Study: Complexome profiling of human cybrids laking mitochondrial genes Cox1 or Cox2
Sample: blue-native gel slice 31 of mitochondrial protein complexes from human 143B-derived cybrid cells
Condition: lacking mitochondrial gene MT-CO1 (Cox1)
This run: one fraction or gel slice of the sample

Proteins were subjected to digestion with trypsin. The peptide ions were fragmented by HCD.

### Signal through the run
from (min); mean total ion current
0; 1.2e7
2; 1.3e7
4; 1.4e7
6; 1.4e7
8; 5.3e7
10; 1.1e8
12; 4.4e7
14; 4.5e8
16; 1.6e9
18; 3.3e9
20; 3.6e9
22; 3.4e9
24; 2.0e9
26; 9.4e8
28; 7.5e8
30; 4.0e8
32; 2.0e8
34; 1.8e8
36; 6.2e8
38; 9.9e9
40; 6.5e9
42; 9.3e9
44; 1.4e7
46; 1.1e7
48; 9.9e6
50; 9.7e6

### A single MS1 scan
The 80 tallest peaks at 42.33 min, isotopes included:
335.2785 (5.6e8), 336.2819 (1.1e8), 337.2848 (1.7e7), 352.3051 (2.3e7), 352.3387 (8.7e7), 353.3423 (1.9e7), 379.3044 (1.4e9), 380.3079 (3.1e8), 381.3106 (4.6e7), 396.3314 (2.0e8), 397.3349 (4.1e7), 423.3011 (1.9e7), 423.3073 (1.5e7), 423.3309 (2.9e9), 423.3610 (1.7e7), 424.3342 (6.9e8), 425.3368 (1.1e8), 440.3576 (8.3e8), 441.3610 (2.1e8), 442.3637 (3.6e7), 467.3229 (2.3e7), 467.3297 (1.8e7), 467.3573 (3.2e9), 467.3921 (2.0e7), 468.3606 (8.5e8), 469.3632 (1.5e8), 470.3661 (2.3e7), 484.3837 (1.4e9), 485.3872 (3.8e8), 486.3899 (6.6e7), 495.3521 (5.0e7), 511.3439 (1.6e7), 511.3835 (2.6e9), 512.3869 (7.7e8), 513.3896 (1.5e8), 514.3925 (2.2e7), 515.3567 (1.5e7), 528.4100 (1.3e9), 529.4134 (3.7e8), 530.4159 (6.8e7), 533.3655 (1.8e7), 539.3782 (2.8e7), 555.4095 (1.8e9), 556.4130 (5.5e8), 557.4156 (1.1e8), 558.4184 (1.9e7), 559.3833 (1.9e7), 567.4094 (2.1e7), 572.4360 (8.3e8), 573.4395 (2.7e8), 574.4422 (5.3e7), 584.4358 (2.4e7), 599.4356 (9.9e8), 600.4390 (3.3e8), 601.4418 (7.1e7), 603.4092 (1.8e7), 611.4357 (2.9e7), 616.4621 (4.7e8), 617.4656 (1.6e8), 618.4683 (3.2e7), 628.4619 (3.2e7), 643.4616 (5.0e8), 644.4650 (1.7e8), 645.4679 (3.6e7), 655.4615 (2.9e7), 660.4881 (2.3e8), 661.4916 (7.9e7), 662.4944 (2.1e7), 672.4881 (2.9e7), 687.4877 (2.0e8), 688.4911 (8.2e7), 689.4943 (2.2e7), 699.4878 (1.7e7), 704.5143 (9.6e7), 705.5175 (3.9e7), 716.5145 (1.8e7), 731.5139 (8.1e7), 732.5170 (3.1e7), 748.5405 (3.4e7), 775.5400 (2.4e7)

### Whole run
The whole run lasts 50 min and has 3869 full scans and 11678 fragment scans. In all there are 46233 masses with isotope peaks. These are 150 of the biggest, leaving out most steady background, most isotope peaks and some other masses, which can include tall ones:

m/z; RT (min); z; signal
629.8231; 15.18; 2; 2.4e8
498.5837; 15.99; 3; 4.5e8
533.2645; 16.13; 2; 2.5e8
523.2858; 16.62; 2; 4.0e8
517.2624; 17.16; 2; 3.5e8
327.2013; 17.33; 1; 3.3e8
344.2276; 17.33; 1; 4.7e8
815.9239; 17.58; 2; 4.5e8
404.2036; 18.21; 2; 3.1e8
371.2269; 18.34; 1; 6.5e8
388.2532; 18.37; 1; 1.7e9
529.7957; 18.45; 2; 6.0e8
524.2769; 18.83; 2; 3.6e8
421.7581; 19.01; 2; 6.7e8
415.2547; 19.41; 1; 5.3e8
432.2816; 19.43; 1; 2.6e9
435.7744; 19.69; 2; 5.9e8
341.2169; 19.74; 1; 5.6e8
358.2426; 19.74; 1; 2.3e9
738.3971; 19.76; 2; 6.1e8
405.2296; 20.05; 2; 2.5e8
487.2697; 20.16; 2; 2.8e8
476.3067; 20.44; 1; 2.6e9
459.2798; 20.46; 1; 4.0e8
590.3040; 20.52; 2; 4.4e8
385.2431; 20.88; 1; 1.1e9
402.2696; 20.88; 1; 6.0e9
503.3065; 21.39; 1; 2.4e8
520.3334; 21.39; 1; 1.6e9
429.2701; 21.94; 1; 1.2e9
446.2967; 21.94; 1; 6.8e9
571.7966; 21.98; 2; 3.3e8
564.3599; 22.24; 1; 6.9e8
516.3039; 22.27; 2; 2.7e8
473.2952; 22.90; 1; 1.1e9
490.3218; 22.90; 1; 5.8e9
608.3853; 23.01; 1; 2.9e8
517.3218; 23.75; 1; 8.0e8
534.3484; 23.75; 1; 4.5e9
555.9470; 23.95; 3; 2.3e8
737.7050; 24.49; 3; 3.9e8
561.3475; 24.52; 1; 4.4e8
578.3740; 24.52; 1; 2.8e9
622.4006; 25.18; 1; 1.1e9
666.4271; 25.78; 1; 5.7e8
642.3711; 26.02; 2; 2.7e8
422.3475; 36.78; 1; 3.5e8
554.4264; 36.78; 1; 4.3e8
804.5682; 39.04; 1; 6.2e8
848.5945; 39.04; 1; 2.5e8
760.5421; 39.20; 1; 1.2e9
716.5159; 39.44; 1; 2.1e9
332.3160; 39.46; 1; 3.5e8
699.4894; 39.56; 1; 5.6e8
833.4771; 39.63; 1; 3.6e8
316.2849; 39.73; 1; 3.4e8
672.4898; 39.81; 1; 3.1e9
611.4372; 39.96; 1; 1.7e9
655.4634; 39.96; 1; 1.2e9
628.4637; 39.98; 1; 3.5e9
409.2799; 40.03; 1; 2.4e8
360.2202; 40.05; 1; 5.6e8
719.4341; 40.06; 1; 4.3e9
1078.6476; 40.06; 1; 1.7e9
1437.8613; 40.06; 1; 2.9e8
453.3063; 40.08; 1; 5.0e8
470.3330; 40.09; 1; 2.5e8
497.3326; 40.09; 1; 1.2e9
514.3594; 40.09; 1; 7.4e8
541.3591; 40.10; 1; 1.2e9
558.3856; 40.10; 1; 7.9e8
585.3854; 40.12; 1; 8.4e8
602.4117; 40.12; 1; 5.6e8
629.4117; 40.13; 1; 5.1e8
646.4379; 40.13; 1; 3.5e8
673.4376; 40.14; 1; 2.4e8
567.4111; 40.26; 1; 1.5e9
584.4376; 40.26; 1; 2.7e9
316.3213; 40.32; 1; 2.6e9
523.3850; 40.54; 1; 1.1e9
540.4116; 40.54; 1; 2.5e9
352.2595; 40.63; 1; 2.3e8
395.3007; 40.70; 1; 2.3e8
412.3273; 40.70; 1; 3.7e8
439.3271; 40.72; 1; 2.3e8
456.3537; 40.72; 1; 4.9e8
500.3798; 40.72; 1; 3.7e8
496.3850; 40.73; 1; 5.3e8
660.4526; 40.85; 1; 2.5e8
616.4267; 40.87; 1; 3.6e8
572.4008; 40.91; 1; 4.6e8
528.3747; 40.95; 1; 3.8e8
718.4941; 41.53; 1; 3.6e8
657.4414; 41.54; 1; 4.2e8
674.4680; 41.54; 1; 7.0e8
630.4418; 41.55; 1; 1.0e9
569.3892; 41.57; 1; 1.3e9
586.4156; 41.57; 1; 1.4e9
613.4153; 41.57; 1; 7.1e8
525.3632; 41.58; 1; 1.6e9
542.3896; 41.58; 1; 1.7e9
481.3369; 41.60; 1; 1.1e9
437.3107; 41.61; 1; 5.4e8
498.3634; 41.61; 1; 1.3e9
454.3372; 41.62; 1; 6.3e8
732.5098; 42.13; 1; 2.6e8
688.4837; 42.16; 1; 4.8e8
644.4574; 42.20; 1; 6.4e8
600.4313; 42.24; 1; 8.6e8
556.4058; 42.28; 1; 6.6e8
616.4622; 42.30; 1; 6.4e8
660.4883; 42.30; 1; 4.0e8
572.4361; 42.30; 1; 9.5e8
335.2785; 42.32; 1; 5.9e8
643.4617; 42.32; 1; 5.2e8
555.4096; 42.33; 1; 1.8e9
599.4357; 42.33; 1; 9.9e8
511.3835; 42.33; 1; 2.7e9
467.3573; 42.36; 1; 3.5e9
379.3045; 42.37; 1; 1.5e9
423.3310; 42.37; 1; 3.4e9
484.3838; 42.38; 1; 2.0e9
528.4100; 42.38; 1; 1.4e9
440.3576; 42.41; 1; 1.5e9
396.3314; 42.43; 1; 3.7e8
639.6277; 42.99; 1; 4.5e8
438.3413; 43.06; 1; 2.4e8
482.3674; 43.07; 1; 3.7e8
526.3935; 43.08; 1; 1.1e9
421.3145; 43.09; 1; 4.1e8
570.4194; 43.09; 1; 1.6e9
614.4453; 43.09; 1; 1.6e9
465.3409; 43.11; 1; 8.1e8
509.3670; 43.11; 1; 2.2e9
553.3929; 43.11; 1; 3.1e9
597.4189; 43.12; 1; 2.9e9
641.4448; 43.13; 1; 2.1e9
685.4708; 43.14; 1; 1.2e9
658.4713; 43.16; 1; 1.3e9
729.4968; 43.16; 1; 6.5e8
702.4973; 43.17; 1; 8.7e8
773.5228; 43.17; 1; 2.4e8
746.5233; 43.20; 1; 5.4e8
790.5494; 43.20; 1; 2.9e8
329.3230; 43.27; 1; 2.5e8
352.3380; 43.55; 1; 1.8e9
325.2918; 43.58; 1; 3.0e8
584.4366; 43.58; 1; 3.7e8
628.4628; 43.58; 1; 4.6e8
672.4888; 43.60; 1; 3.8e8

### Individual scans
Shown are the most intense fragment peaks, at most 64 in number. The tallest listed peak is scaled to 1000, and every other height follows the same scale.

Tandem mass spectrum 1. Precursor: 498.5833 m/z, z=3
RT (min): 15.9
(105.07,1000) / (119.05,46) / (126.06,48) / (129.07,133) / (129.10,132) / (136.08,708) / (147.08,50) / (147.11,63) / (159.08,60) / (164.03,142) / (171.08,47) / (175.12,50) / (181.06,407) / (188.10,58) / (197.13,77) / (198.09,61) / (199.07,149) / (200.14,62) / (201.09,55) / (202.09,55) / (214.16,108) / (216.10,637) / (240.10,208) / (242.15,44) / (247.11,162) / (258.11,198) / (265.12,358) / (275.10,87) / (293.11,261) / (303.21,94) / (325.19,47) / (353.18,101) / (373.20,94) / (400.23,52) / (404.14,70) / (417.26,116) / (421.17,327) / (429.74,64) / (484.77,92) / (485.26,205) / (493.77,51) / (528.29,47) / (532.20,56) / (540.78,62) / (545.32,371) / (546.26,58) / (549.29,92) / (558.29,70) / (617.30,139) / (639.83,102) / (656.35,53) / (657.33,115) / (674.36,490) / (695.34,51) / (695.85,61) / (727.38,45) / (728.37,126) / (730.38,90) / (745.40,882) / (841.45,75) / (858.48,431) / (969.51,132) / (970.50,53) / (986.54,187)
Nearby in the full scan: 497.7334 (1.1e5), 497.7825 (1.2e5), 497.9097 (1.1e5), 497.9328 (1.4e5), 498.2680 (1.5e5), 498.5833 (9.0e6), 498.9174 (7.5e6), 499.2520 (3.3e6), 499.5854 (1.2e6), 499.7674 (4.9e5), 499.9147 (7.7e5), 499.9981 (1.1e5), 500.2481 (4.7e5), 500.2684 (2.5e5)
Assignment: SQYEQLAEQNRK
Conf.: firm
Protein: Keratin, type I cytoskeletal 10 (KRT10, P13645) (or a close relative), a common contaminant
Fragment annotation: 129.10 -> y1-H2O; 136.08 -> imm. Y; 147.11 -> y1; 188.10 -> a2; 198.09 -> b2-H2O; 199.07 -> b2-NH3; 201.09 -> int AE; 214.16 -> int QL-CO; 216.10 -> b2; 240.10 -> int EQ-H2O; 242.15 -> int QL; 258.11 -> int EQ; 265.12 -> int YE-CO; 275.10 -> int YE-H2O; 293.11 -> int YE; 303.21 -> y2; 373.20 -> y6(2+); 400.23 -> y3-NH3; 421.17 -> int QYE; 429.74 -> y7(2+); 484.77 -> y8-H2O(2+); 485.26 -> y8-NH3(2+); 493.77 -> y8(2+); 528.29 -> y4-NH3; 545.32 -> y4; 549.29 -> y9-H2O(2+); 558.29 -> y9(2+); 639.83 -> y10(2+); 656.35 -> y5-H2O; 657.33 -> y5-NH3; 674.36 -> y5; 695.34 -> y11-NH3(2+); 695.85 -> y11-NH3(2+) isotope; 727.38 -> y6-H2O; 728.37 -> y6-NH3; 745.40 -> y6; 841.45 -> y7-NH3; 858.48 -> y7; 969.51 -> y8-NH3; 986.54 -> y8

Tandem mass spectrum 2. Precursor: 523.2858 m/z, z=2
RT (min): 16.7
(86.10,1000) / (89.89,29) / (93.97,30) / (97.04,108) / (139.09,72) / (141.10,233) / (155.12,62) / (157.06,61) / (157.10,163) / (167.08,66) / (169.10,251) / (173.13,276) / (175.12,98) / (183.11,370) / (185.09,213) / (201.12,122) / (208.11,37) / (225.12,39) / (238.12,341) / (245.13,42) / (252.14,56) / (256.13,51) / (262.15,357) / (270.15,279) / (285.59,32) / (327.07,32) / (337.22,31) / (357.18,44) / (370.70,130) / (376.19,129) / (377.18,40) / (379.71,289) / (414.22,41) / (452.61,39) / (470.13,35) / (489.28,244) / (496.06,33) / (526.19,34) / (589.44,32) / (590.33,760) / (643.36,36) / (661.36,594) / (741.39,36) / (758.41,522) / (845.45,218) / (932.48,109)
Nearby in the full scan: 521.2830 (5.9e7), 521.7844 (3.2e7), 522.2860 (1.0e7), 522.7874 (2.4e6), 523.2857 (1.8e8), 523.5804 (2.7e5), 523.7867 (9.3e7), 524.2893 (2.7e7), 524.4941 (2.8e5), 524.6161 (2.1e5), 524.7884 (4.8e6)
Assignment: LSSPATLNSR
Conf.: firm
Protein: Trypsin (P00761, Sus scrofa), a common contaminant
Fragment annotation: 86.10 -> imm. L/I; 141.10 -> int PA-CO; 157.10 -> int SP-CO; 167.08 -> int SP-H2O; 169.10 -> int PA; 173.13 -> a2; 175.12 -> y1; 183.11 -> b2-H2O; 185.09 -> int SP; 201.12 -> b2; 238.12 -> int SPA-H2O; 245.13 -> y2-NH3; 256.13 -> int SPA; 262.15 -> y2; 270.15 -> b3-H2O; 357.18 -> int SPAT; 370.70 -> y7-H2O(2+); 376.19 -> y3; 379.71 -> y7(2+); 414.22 -> y8-H2O(2+); 489.28 -> y4; 590.33 -> y5; 643.36 -> y6-H2O; 661.36 -> y6; 741.39 -> y7-NH3; 758.41 -> y7; 845.45 -> y8; 932.48 -> y9

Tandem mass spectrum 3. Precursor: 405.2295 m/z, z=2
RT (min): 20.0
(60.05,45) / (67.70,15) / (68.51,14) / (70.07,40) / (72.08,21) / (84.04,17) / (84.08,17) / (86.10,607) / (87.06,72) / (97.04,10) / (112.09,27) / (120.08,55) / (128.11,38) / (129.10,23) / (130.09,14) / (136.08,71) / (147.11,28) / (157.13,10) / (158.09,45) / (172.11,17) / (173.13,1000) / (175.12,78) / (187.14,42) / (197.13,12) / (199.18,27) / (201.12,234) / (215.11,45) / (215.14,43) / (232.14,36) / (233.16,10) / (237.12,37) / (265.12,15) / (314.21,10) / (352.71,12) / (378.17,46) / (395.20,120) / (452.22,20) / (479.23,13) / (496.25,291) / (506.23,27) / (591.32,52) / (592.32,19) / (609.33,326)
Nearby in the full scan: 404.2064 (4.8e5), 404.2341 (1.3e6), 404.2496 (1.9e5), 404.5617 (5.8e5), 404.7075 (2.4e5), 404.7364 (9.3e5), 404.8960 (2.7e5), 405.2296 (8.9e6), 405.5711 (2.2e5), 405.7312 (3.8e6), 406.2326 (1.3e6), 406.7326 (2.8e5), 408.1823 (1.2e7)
Assignment: SLLTYGR
Conf.: firm
Protein: Cytochrome b-c1 complex subunit 1, mitochondrial (UQCRC1, P31930)
Fragment annotation: 60.05 -> a1; 86.10 -> imm. L/I; 112.09 -> imm. R-NH3; 136.08 -> imm. Y; 158.09 -> y1-NH3; 173.13 -> a2; 175.12 -> y1; 187.14 -> int LT-CO; 197.13 -> int LT-H2O; 201.12 -> b2; 215.11 -> y2-NH3; 215.14 -> int LT; 232.14 -> y2; 237.12 -> int TY-CO; 265.12 -> int TY; 314.21 -> b3; 352.71 -> y6-H2O(2+); 378.17 -> y3-NH3; 395.20 -> y3; 479.23 -> y4-NH3; 496.25 -> y4; 591.32 -> y5-H2O; 609.33 -> y5

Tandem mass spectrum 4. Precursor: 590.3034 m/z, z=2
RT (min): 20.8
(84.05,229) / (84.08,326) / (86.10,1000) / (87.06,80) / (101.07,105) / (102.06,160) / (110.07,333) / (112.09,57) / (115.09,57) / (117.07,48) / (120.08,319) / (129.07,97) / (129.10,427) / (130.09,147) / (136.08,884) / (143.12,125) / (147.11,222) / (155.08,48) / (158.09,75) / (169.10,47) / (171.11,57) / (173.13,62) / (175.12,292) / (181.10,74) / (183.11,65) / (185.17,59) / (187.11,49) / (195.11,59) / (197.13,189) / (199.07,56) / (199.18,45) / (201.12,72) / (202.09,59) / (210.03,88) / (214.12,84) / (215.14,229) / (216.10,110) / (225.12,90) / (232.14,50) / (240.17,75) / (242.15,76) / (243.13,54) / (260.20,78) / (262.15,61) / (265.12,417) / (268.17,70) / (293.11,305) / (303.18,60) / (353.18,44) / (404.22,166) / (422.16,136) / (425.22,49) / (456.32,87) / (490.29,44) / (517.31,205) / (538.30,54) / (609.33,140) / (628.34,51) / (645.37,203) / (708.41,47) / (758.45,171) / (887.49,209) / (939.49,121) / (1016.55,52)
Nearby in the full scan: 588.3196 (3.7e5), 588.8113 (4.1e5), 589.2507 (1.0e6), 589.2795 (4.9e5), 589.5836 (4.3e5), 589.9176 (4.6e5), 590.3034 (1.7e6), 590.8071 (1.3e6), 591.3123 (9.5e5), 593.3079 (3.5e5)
Assignment: YEELQITAGR
Conf.: firm
Protein: Keratin, type II cytoskeletal 1 (KRT1, P04264) (or a close relative), a common contaminant
Fragment annotation: 84.05 -> imm. E-H2O; 86.10 -> imm. L/I; 101.07 -> imm. Q; 102.06 -> imm. E; 112.09 -> imm. R-NH3; 129.07 -> int AG; 136.08 -> imm. Y; 158.09 -> y1-NH3; 175.12 -> y1; 197.13 -> int IT-H2O; 215.14 -> int IT; 225.12 -> int EL-H2O; 232.14 -> y2; 242.15 -> int LQ; 243.13 -> int EL; 265.12 -> a2; 293.11 -> b2; 303.18 -> y3; 404.22 -> y4; 422.16 -> b3; 517.31 -> y5; 628.34 -> y6-NH3; 645.37 -> y6; 758.45 -> y7; 887.49 -> y8; 1016.55 -> y9

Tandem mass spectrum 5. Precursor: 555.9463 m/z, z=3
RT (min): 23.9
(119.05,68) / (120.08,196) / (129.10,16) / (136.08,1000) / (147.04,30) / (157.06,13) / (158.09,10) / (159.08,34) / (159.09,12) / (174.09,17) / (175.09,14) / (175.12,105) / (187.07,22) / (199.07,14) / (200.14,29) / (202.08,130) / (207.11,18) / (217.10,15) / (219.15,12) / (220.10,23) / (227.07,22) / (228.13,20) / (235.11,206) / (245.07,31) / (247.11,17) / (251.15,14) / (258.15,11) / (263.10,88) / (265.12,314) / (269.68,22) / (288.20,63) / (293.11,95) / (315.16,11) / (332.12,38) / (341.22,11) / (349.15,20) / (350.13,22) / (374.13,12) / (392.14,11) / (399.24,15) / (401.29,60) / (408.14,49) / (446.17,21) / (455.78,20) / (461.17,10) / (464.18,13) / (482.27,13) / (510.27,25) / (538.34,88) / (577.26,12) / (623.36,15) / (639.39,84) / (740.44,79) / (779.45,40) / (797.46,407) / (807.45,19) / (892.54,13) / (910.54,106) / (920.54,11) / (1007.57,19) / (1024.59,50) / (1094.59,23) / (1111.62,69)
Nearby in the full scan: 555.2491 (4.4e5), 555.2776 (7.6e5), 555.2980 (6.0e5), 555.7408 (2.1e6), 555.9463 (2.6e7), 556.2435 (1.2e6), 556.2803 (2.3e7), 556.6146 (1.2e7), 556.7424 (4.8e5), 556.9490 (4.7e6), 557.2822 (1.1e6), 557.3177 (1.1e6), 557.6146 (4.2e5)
Assignment: YEDFSNLGTTHLLR
Conf.: firm
Protein: Cytochrome b-c1 complex subunit 2, mitochondrial (UQCRC2, P22695)
Fragment annotation: 120.08 -> imm. F; 136.08 -> imm. Y; 158.09 -> y1-NH3; 159.08 -> int GT; 174.09 -> int SN-CO; 175.12 -> y1; 200.14 -> int NL-CO; 202.08 -> int SN; 207.11 -> int FS-CO; 217.10 -> int FS-H2O; 227.07 -> int ED-H2O; 228.13 -> int NL; 235.11 -> int FS; 245.07 -> int ED; 251.15 -> int HL; 263.10 -> int DF; 265.12 -> a2; 269.68 -> y4(2+); 288.20 -> y2; 293.11 -> b2; 315.16 -> int SNL; 332.12 -> int DFS-H2O; 349.15 -> int FSN; 350.13 -> int DFS; 374.13 -> int EDF-H2O; 392.14 -> int EDF; 399.24 -> y7(2+); 401.29 -> y3; 408.14 -> b3; 455.78 -> y8(2+); 464.18 -> int DFSN; 538.34 -> y4; 639.39 -> y5; 740.44 -> y6; 779.45 -> y7-H2O; 797.46 -> y7; 892.54 -> y8-H2O; 910.54 -> y8; 1024.59 -> y9; 1094.59 -> y10-NH3; 1111.62 -> y10

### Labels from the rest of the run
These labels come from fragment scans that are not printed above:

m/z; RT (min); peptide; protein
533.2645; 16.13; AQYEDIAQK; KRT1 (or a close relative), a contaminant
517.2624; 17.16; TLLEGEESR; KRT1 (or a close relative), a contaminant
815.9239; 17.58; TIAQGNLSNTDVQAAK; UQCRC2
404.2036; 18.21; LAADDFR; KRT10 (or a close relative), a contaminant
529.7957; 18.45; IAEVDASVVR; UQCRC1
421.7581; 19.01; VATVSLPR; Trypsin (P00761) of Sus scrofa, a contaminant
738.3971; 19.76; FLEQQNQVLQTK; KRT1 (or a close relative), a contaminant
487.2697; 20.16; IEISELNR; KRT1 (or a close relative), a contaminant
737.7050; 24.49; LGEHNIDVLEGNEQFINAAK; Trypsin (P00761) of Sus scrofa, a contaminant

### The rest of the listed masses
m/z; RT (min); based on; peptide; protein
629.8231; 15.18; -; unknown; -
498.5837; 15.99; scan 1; SQYEQLAEQNRK; KRT10 (or a close relative), a contaminant
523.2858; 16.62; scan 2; LSSPATLNSR; Trypsin (P00761) of Sus scrofa, a contaminant
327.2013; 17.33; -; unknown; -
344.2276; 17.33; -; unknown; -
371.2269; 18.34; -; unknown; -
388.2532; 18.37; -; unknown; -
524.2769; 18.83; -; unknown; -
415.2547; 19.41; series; likely an ethoxylated polymer, in a series with steps of C2H4O; -
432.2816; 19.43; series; likely an ethoxylated polymer, in a series with steps of C2H4O; -
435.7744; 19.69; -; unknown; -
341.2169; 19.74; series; likely an ethoxylated polymer, in a series with steps of C2H4O; -
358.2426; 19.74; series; likely an ethoxylated polymer, in a series with steps of C2H4O; -
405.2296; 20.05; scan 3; SLLTYGR; UQCRC1
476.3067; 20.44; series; likely an ethoxylated polymer, in a series with steps of C2H4O; -
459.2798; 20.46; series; likely an ethoxylated polymer, in a series with steps of C2H4O; -
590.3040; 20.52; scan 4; YEELQITAGR; KRT1 (or a close relative), a contaminant
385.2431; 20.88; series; likely an ethoxylated polymer, in a series with steps of C2H4O; -
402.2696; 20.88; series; likely an ethoxylated polymer, in a series with steps of C2H4O; -
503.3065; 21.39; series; likely an ethoxylated polymer, in a series with steps of C2H4O; -
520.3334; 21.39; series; likely an ethoxylated polymer, in a series with steps of C2H4O; -
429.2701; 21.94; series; likely an ethoxylated polymer, in a series with steps of C2H4O; -
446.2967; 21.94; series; likely an ethoxylated polymer, in a series with steps of C2H4O; -
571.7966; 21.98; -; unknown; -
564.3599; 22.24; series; likely an ethoxylated polymer, in a series with steps of C2H4O; -
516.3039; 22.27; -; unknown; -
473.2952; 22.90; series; likely an ethoxylated polymer, in a series with steps of C2H4O; -
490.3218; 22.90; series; likely an ethoxylated polymer, in a series with steps of C2H4O; -
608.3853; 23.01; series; likely an ethoxylated polymer, in a series with steps of C2H4O; -
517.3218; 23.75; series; likely an ethoxylated polymer, in a series with steps of C2H4O; -
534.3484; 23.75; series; likely an ethoxylated polymer, in a series with steps of C2H4O; -
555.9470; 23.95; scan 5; YEDFSNLGTTHLLR; UQCRC2
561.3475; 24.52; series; likely an ethoxylated polymer, in a series with steps of C2H4O; -
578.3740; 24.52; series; likely an ethoxylated polymer, in a series with steps of C2H4O; -
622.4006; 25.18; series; likely an ethoxylated polymer, in a series with steps of C2H4O; -
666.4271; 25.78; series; likely an ethoxylated polymer, in a series with steps of C2H4O; -
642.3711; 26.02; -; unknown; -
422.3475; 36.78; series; likely an ethoxylated polymer, in a series with steps of C2H4O; -
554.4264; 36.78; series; likely an ethoxylated polymer, in a series with steps of C2H4O; -
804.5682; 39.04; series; likely an ethoxylated polymer, in a series with steps of C2H4O; -
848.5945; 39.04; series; likely an ethoxylated polymer, in a series with steps of C2H4O; -
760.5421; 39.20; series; likely an ethoxylated polymer, in a series with steps of C2H4O; -
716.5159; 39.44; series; likely an ethoxylated polymer, in a series with steps of C2H4O; -
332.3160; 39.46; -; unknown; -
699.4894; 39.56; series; likely an ethoxylated polymer, in a series with steps of C2H4O; -
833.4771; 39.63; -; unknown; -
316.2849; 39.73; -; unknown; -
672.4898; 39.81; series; likely an ethoxylated polymer, in a series with steps of C2H4O; -
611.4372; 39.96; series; likely an ethoxylated polymer, in a series with steps of C2H4O; -
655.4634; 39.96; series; likely an ethoxylated polymer, in a series with steps of C2H4O; -
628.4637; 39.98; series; likely an ethoxylated polymer, in a series with steps of C2H4O; -
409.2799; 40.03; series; likely an ethoxylated polymer, in a series with steps of C2H4O; -
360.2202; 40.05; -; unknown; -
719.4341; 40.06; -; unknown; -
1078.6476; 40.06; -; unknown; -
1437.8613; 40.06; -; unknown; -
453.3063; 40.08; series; likely an ethoxylated polymer, in a series with steps of C2H4O; -
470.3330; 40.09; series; likely an ethoxylated polymer, in a series with steps of C2H4O; -
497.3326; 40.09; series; likely an ethoxylated polymer, in a series with steps of C2H4O; -
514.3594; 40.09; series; likely an ethoxylated polymer, in a series with steps of C2H4O; -
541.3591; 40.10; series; likely an ethoxylated polymer, in a series with steps of C2H4O; -
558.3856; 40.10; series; likely an ethoxylated polymer, in a series with steps of C2H4O; -
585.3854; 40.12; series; likely an ethoxylated polymer, in a series with steps of C2H4O; -
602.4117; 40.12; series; likely an ethoxylated polymer, in a series with steps of C2H4O; -
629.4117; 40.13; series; likely an ethoxylated polymer, in a series with steps of C2H4O; -
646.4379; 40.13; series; likely an ethoxylated polymer, in a series with steps of C2H4O; -
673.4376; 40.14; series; likely an ethoxylated polymer, in a series with steps of C2H4O; -
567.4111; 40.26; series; likely an ethoxylated polymer, in a series with steps of C2H4O; -
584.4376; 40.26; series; likely an ethoxylated polymer, in a series with steps of C2H4O; -
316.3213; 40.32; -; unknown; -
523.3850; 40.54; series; likely an ethoxylated polymer, in a series with steps of C2H4O; -
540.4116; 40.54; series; likely an ethoxylated polymer, in a series with steps of C2H4O; -
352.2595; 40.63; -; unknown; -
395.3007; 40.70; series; likely an ethoxylated polymer, in a series with steps of C2H4O; -
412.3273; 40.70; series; likely an ethoxylated polymer, in a series with steps of C2H4O; -
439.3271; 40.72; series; likely an ethoxylated polymer, in a series with steps of C2H4O; -
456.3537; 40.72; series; likely an ethoxylated polymer, in a series with steps of C2H4O; -
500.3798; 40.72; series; likely an ethoxylated polymer, in a series with steps of C2H4O; -
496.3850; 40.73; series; likely an ethoxylated polymer, in a series with steps of C2H4O; -
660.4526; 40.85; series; likely an ethoxylated polymer, in a series with steps of C2H4O; -
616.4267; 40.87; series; likely an ethoxylated polymer, in a series with steps of C2H4O; -
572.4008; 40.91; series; likely an ethoxylated polymer, in a series with steps of C2H4O; -
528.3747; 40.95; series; likely an ethoxylated polymer, in a series with steps of C2H4O; -
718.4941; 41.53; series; likely an ethoxylated polymer, in a series with steps of C2H4O; -
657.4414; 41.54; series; likely an ethoxylated polymer, in a series with steps of C2H4O; -
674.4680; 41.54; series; likely an ethoxylated polymer, in a series with steps of C2H4O; -
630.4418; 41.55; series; likely an ethoxylated polymer, in a series with steps of C2H4O; -
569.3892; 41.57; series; likely an ethoxylated polymer, in a series with steps of C2H4O; -
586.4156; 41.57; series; likely an ethoxylated polymer, in a series with steps of C2H4O; -
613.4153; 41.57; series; likely an ethoxylated polymer, in a series with steps of C2H4O; -
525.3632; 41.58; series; likely an ethoxylated polymer, in a series with steps of C2H4O; -
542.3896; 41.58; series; likely an ethoxylated polymer, in a series with steps of C2H4O; -
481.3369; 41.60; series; likely an ethoxylated polymer, in a series with steps of C2H4O; -
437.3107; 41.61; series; likely an ethoxylated polymer, in a series with steps of C2H4O; -
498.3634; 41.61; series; likely an ethoxylated polymer, in a series with steps of C2H4O; -
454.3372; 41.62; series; likely an ethoxylated polymer, in a series with steps of C2H4O; -
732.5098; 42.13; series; likely an ethoxylated polymer, in a series with steps of C2H4O; -
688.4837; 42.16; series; likely an ethoxylated polymer, in a series with steps of C2H4O; -
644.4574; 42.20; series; likely an ethoxylated polymer, in a series with steps of C2H4O; -
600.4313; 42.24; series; likely an ethoxylated polymer, in a series with steps of C2H4O; -
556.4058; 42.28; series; likely an ethoxylated polymer, in a series with steps of C2H4O; -
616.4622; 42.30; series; likely an ethoxylated polymer, in a series with steps of C2H4O; -
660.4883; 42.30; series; likely an ethoxylated polymer, in a series with steps of C2H4O; -
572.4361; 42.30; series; likely an ethoxylated polymer, in a series with steps of C2H4O; -
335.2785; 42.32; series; likely an ethoxylated polymer, in a series with steps of C2H4O; -
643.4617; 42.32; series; likely an ethoxylated polymer, in a series with steps of C2H4O; -
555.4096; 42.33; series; likely an ethoxylated polymer, in a series with steps of C2H4O; -
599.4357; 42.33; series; likely an ethoxylated polymer, in a series with steps of C2H4O; -
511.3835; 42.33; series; likely an ethoxylated polymer, in a series with steps of C2H4O; -
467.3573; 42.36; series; likely an ethoxylated polymer, in a series with steps of C2H4O; -
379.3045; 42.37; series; likely an ethoxylated polymer, in a series with steps of C2H4O; -
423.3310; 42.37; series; likely an ethoxylated polymer, in a series with steps of C2H4O; -
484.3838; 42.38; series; likely an ethoxylated polymer, in a series with steps of C2H4O; -
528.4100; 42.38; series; likely an ethoxylated polymer, in a series with steps of C2H4O; -
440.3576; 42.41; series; likely an ethoxylated polymer, in a series with steps of C2H4O; -
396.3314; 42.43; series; likely an ethoxylated polymer, in a series with steps of C2H4O; -
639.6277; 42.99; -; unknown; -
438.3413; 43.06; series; likely an ethoxylated polymer, in a series with steps of C2H4O; -
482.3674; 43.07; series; likely an ethoxylated polymer, in a series with steps of C2H4O; -
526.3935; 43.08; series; likely an ethoxylated polymer, in a series with steps of C2H4O; -
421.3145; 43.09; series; likely an ethoxylated polymer, in a series with steps of C2H4O; -
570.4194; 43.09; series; likely an ethoxylated polymer, in a series with steps of C2H4O; -
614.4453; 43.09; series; likely an ethoxylated polymer, in a series with steps of C2H4O; -
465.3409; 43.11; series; likely an ethoxylated polymer, in a series with steps of C2H4O; -
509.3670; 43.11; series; likely an ethoxylated polymer, in a series with steps of C2H4O; -
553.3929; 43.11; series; likely an ethoxylated polymer, in a series with steps of C2H4O; -
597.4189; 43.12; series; likely an ethoxylated polymer, in a series with steps of C2H4O; -
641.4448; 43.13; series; likely an ethoxylated polymer, in a series with steps of C2H4O; -
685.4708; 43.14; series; likely an ethoxylated polymer, in a series with steps of C2H4O; -
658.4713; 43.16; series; likely an ethoxylated polymer, in a series with steps of C2H4O; -
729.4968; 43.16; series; likely an ethoxylated polymer, in a series with steps of C2H4O; -
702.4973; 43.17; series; likely an ethoxylated polymer, in a series with steps of C2H4O; -
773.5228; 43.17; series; likely an ethoxylated polymer, in a series with steps of C2H4O; -
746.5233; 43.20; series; likely an ethoxylated polymer, in a series with steps of C2H4O; -
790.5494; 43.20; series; likely an ethoxylated polymer, in a series with steps of C2H4O; -
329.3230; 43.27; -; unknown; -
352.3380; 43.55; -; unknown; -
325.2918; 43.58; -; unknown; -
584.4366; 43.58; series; likely an ethoxylated polymer, in a series with steps of C2H4O; -
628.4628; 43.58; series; likely an ethoxylated polymer, in a series with steps of C2H4O; -
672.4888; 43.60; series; likely an ethoxylated polymer, in a series with steps of C2H4O; -

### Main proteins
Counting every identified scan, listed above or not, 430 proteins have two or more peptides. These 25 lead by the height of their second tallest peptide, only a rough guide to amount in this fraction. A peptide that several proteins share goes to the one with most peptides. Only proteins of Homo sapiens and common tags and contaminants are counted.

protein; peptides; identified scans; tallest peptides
Keratin, type I cytoskeletal 10 (KRT10, P13645), a common contaminant; 37; 82; 4.9e8 4.5e8 3.1e8
Keratin, type II cytoskeletal 1 (KRT1, P04264), a common contaminant; 37; 79; 6.1e8 4.4e8 3.5e8
Trypsin (P00761, Sus scrofa), a common contaminant; 8; 20; 6.7e8 4.0e8 3.9e8
Cytochrome b-c1 complex subunit 1, mitochondrial (UQCRC1, P31930); 29; 55; 6.0e8 2.5e8 1.8e8
Cytochrome b-c1 complex subunit 2, mitochondrial (UQCRC2, P22695); 29; 68; 4.5e8 2.3e8 1.7e8
Keratin, type II cytoskeletal 2 epidermal (KRT2, P35908), a common contaminant; 34; 48; 2.4e8 2.0e8 1.6e8
Glyceraldehyde-3-phosphate dehydrogenase (GAPDH, P04406); 18; 35; 2.0e8 1.9e8 1.2e8
Non-selective voltage-gated ion channel VDAC2 (VDAC2, P45880); 11; 19; 1.8e8 1.7e8 1.7e8
Cytochrome b-c1 complex subunit Rieske, mitochondrial (UQCRFS1, P47985); 19; 32; 1.5e8 1.4e8 1.1e8
Hexokinase-1 (HK1, P19367); 44; 65; 1.5e8 1.3e8 1.2e8
60 kDa heat shock protein, mitochondrial (HSPD1, P10809); 34; 65; 1.2e8 1.2e8 1.1e8
Transitional endoplasmic reticulum ATPase (VCP, P55072); 48; 88; 1.5e8 1.1e8 1.0e8
Calnexin (CANX, P27824); 34; 61; 2.3e8 1.0e8 9.8e7
Dolichyl-diphosphooligosaccharide--protein glycosyltransferase subunit 2 (RPN2, P04844); 31; 52; 1.2e8 9.8e7 7.1e7
Non-selective voltage-gated ion channel VDAC1 (VDAC1, P21796); 20; 28; 2.3e8 9.6e7 8.6e7
Serine hydroxymethyltransferase, mitochondrial (SHMT2, P34897); 23; 32; 9.9e7 9.5e7 7.4e7
Cytochrome c1, heme protein, mitochondrial (CYC1, P08574); 11; 24; 1.4e8 8.8e7 4.6e7
Dolichyl-diphosphooligosaccharide--protein glycosyltransferase subunit 1 (RPN1, P04843); 37; 68; 9.3e7 8.7e7 7.9e7
Dolichyl-diphosphooligosaccharide--protein glycosyltransferase subunit DAD1 (DAD1, P61803); 3; 6; 8.0e7 7.2e7 5.4e7
Dolichyl-diphosphooligosaccharide--protein glycosyltransferase 48 kDa subunit (DDOST, P39656); 15; 20; 1.0e8 6.7e7 6.5e7
Cytochrome b-c1 complex subunit 8 (UQCRQ, O14949); 7; 12; 7.5e7 6.6e7 3.9e7
ATP-citrate synthase (ACLY, P53396); 40; 60; 6.7e7 6.0e7 5.7e7
Cytochrome b-c1 complex subunit 9 (UQCR10, Q9UDW1); 3; 4; 1.2e8 5.7e7 9.4e5
Endoplasmic reticulum chaperone BiP (HSPA5, P11021); 32; 54; 1.2e8 5.6e7 5.1e7
Dolichyl-diphosphooligosaccharide--protein glycosyltransferase subunit STT3A (STT3A, P46977); 14; 20; 6.9e7 5.5e7 4.0e7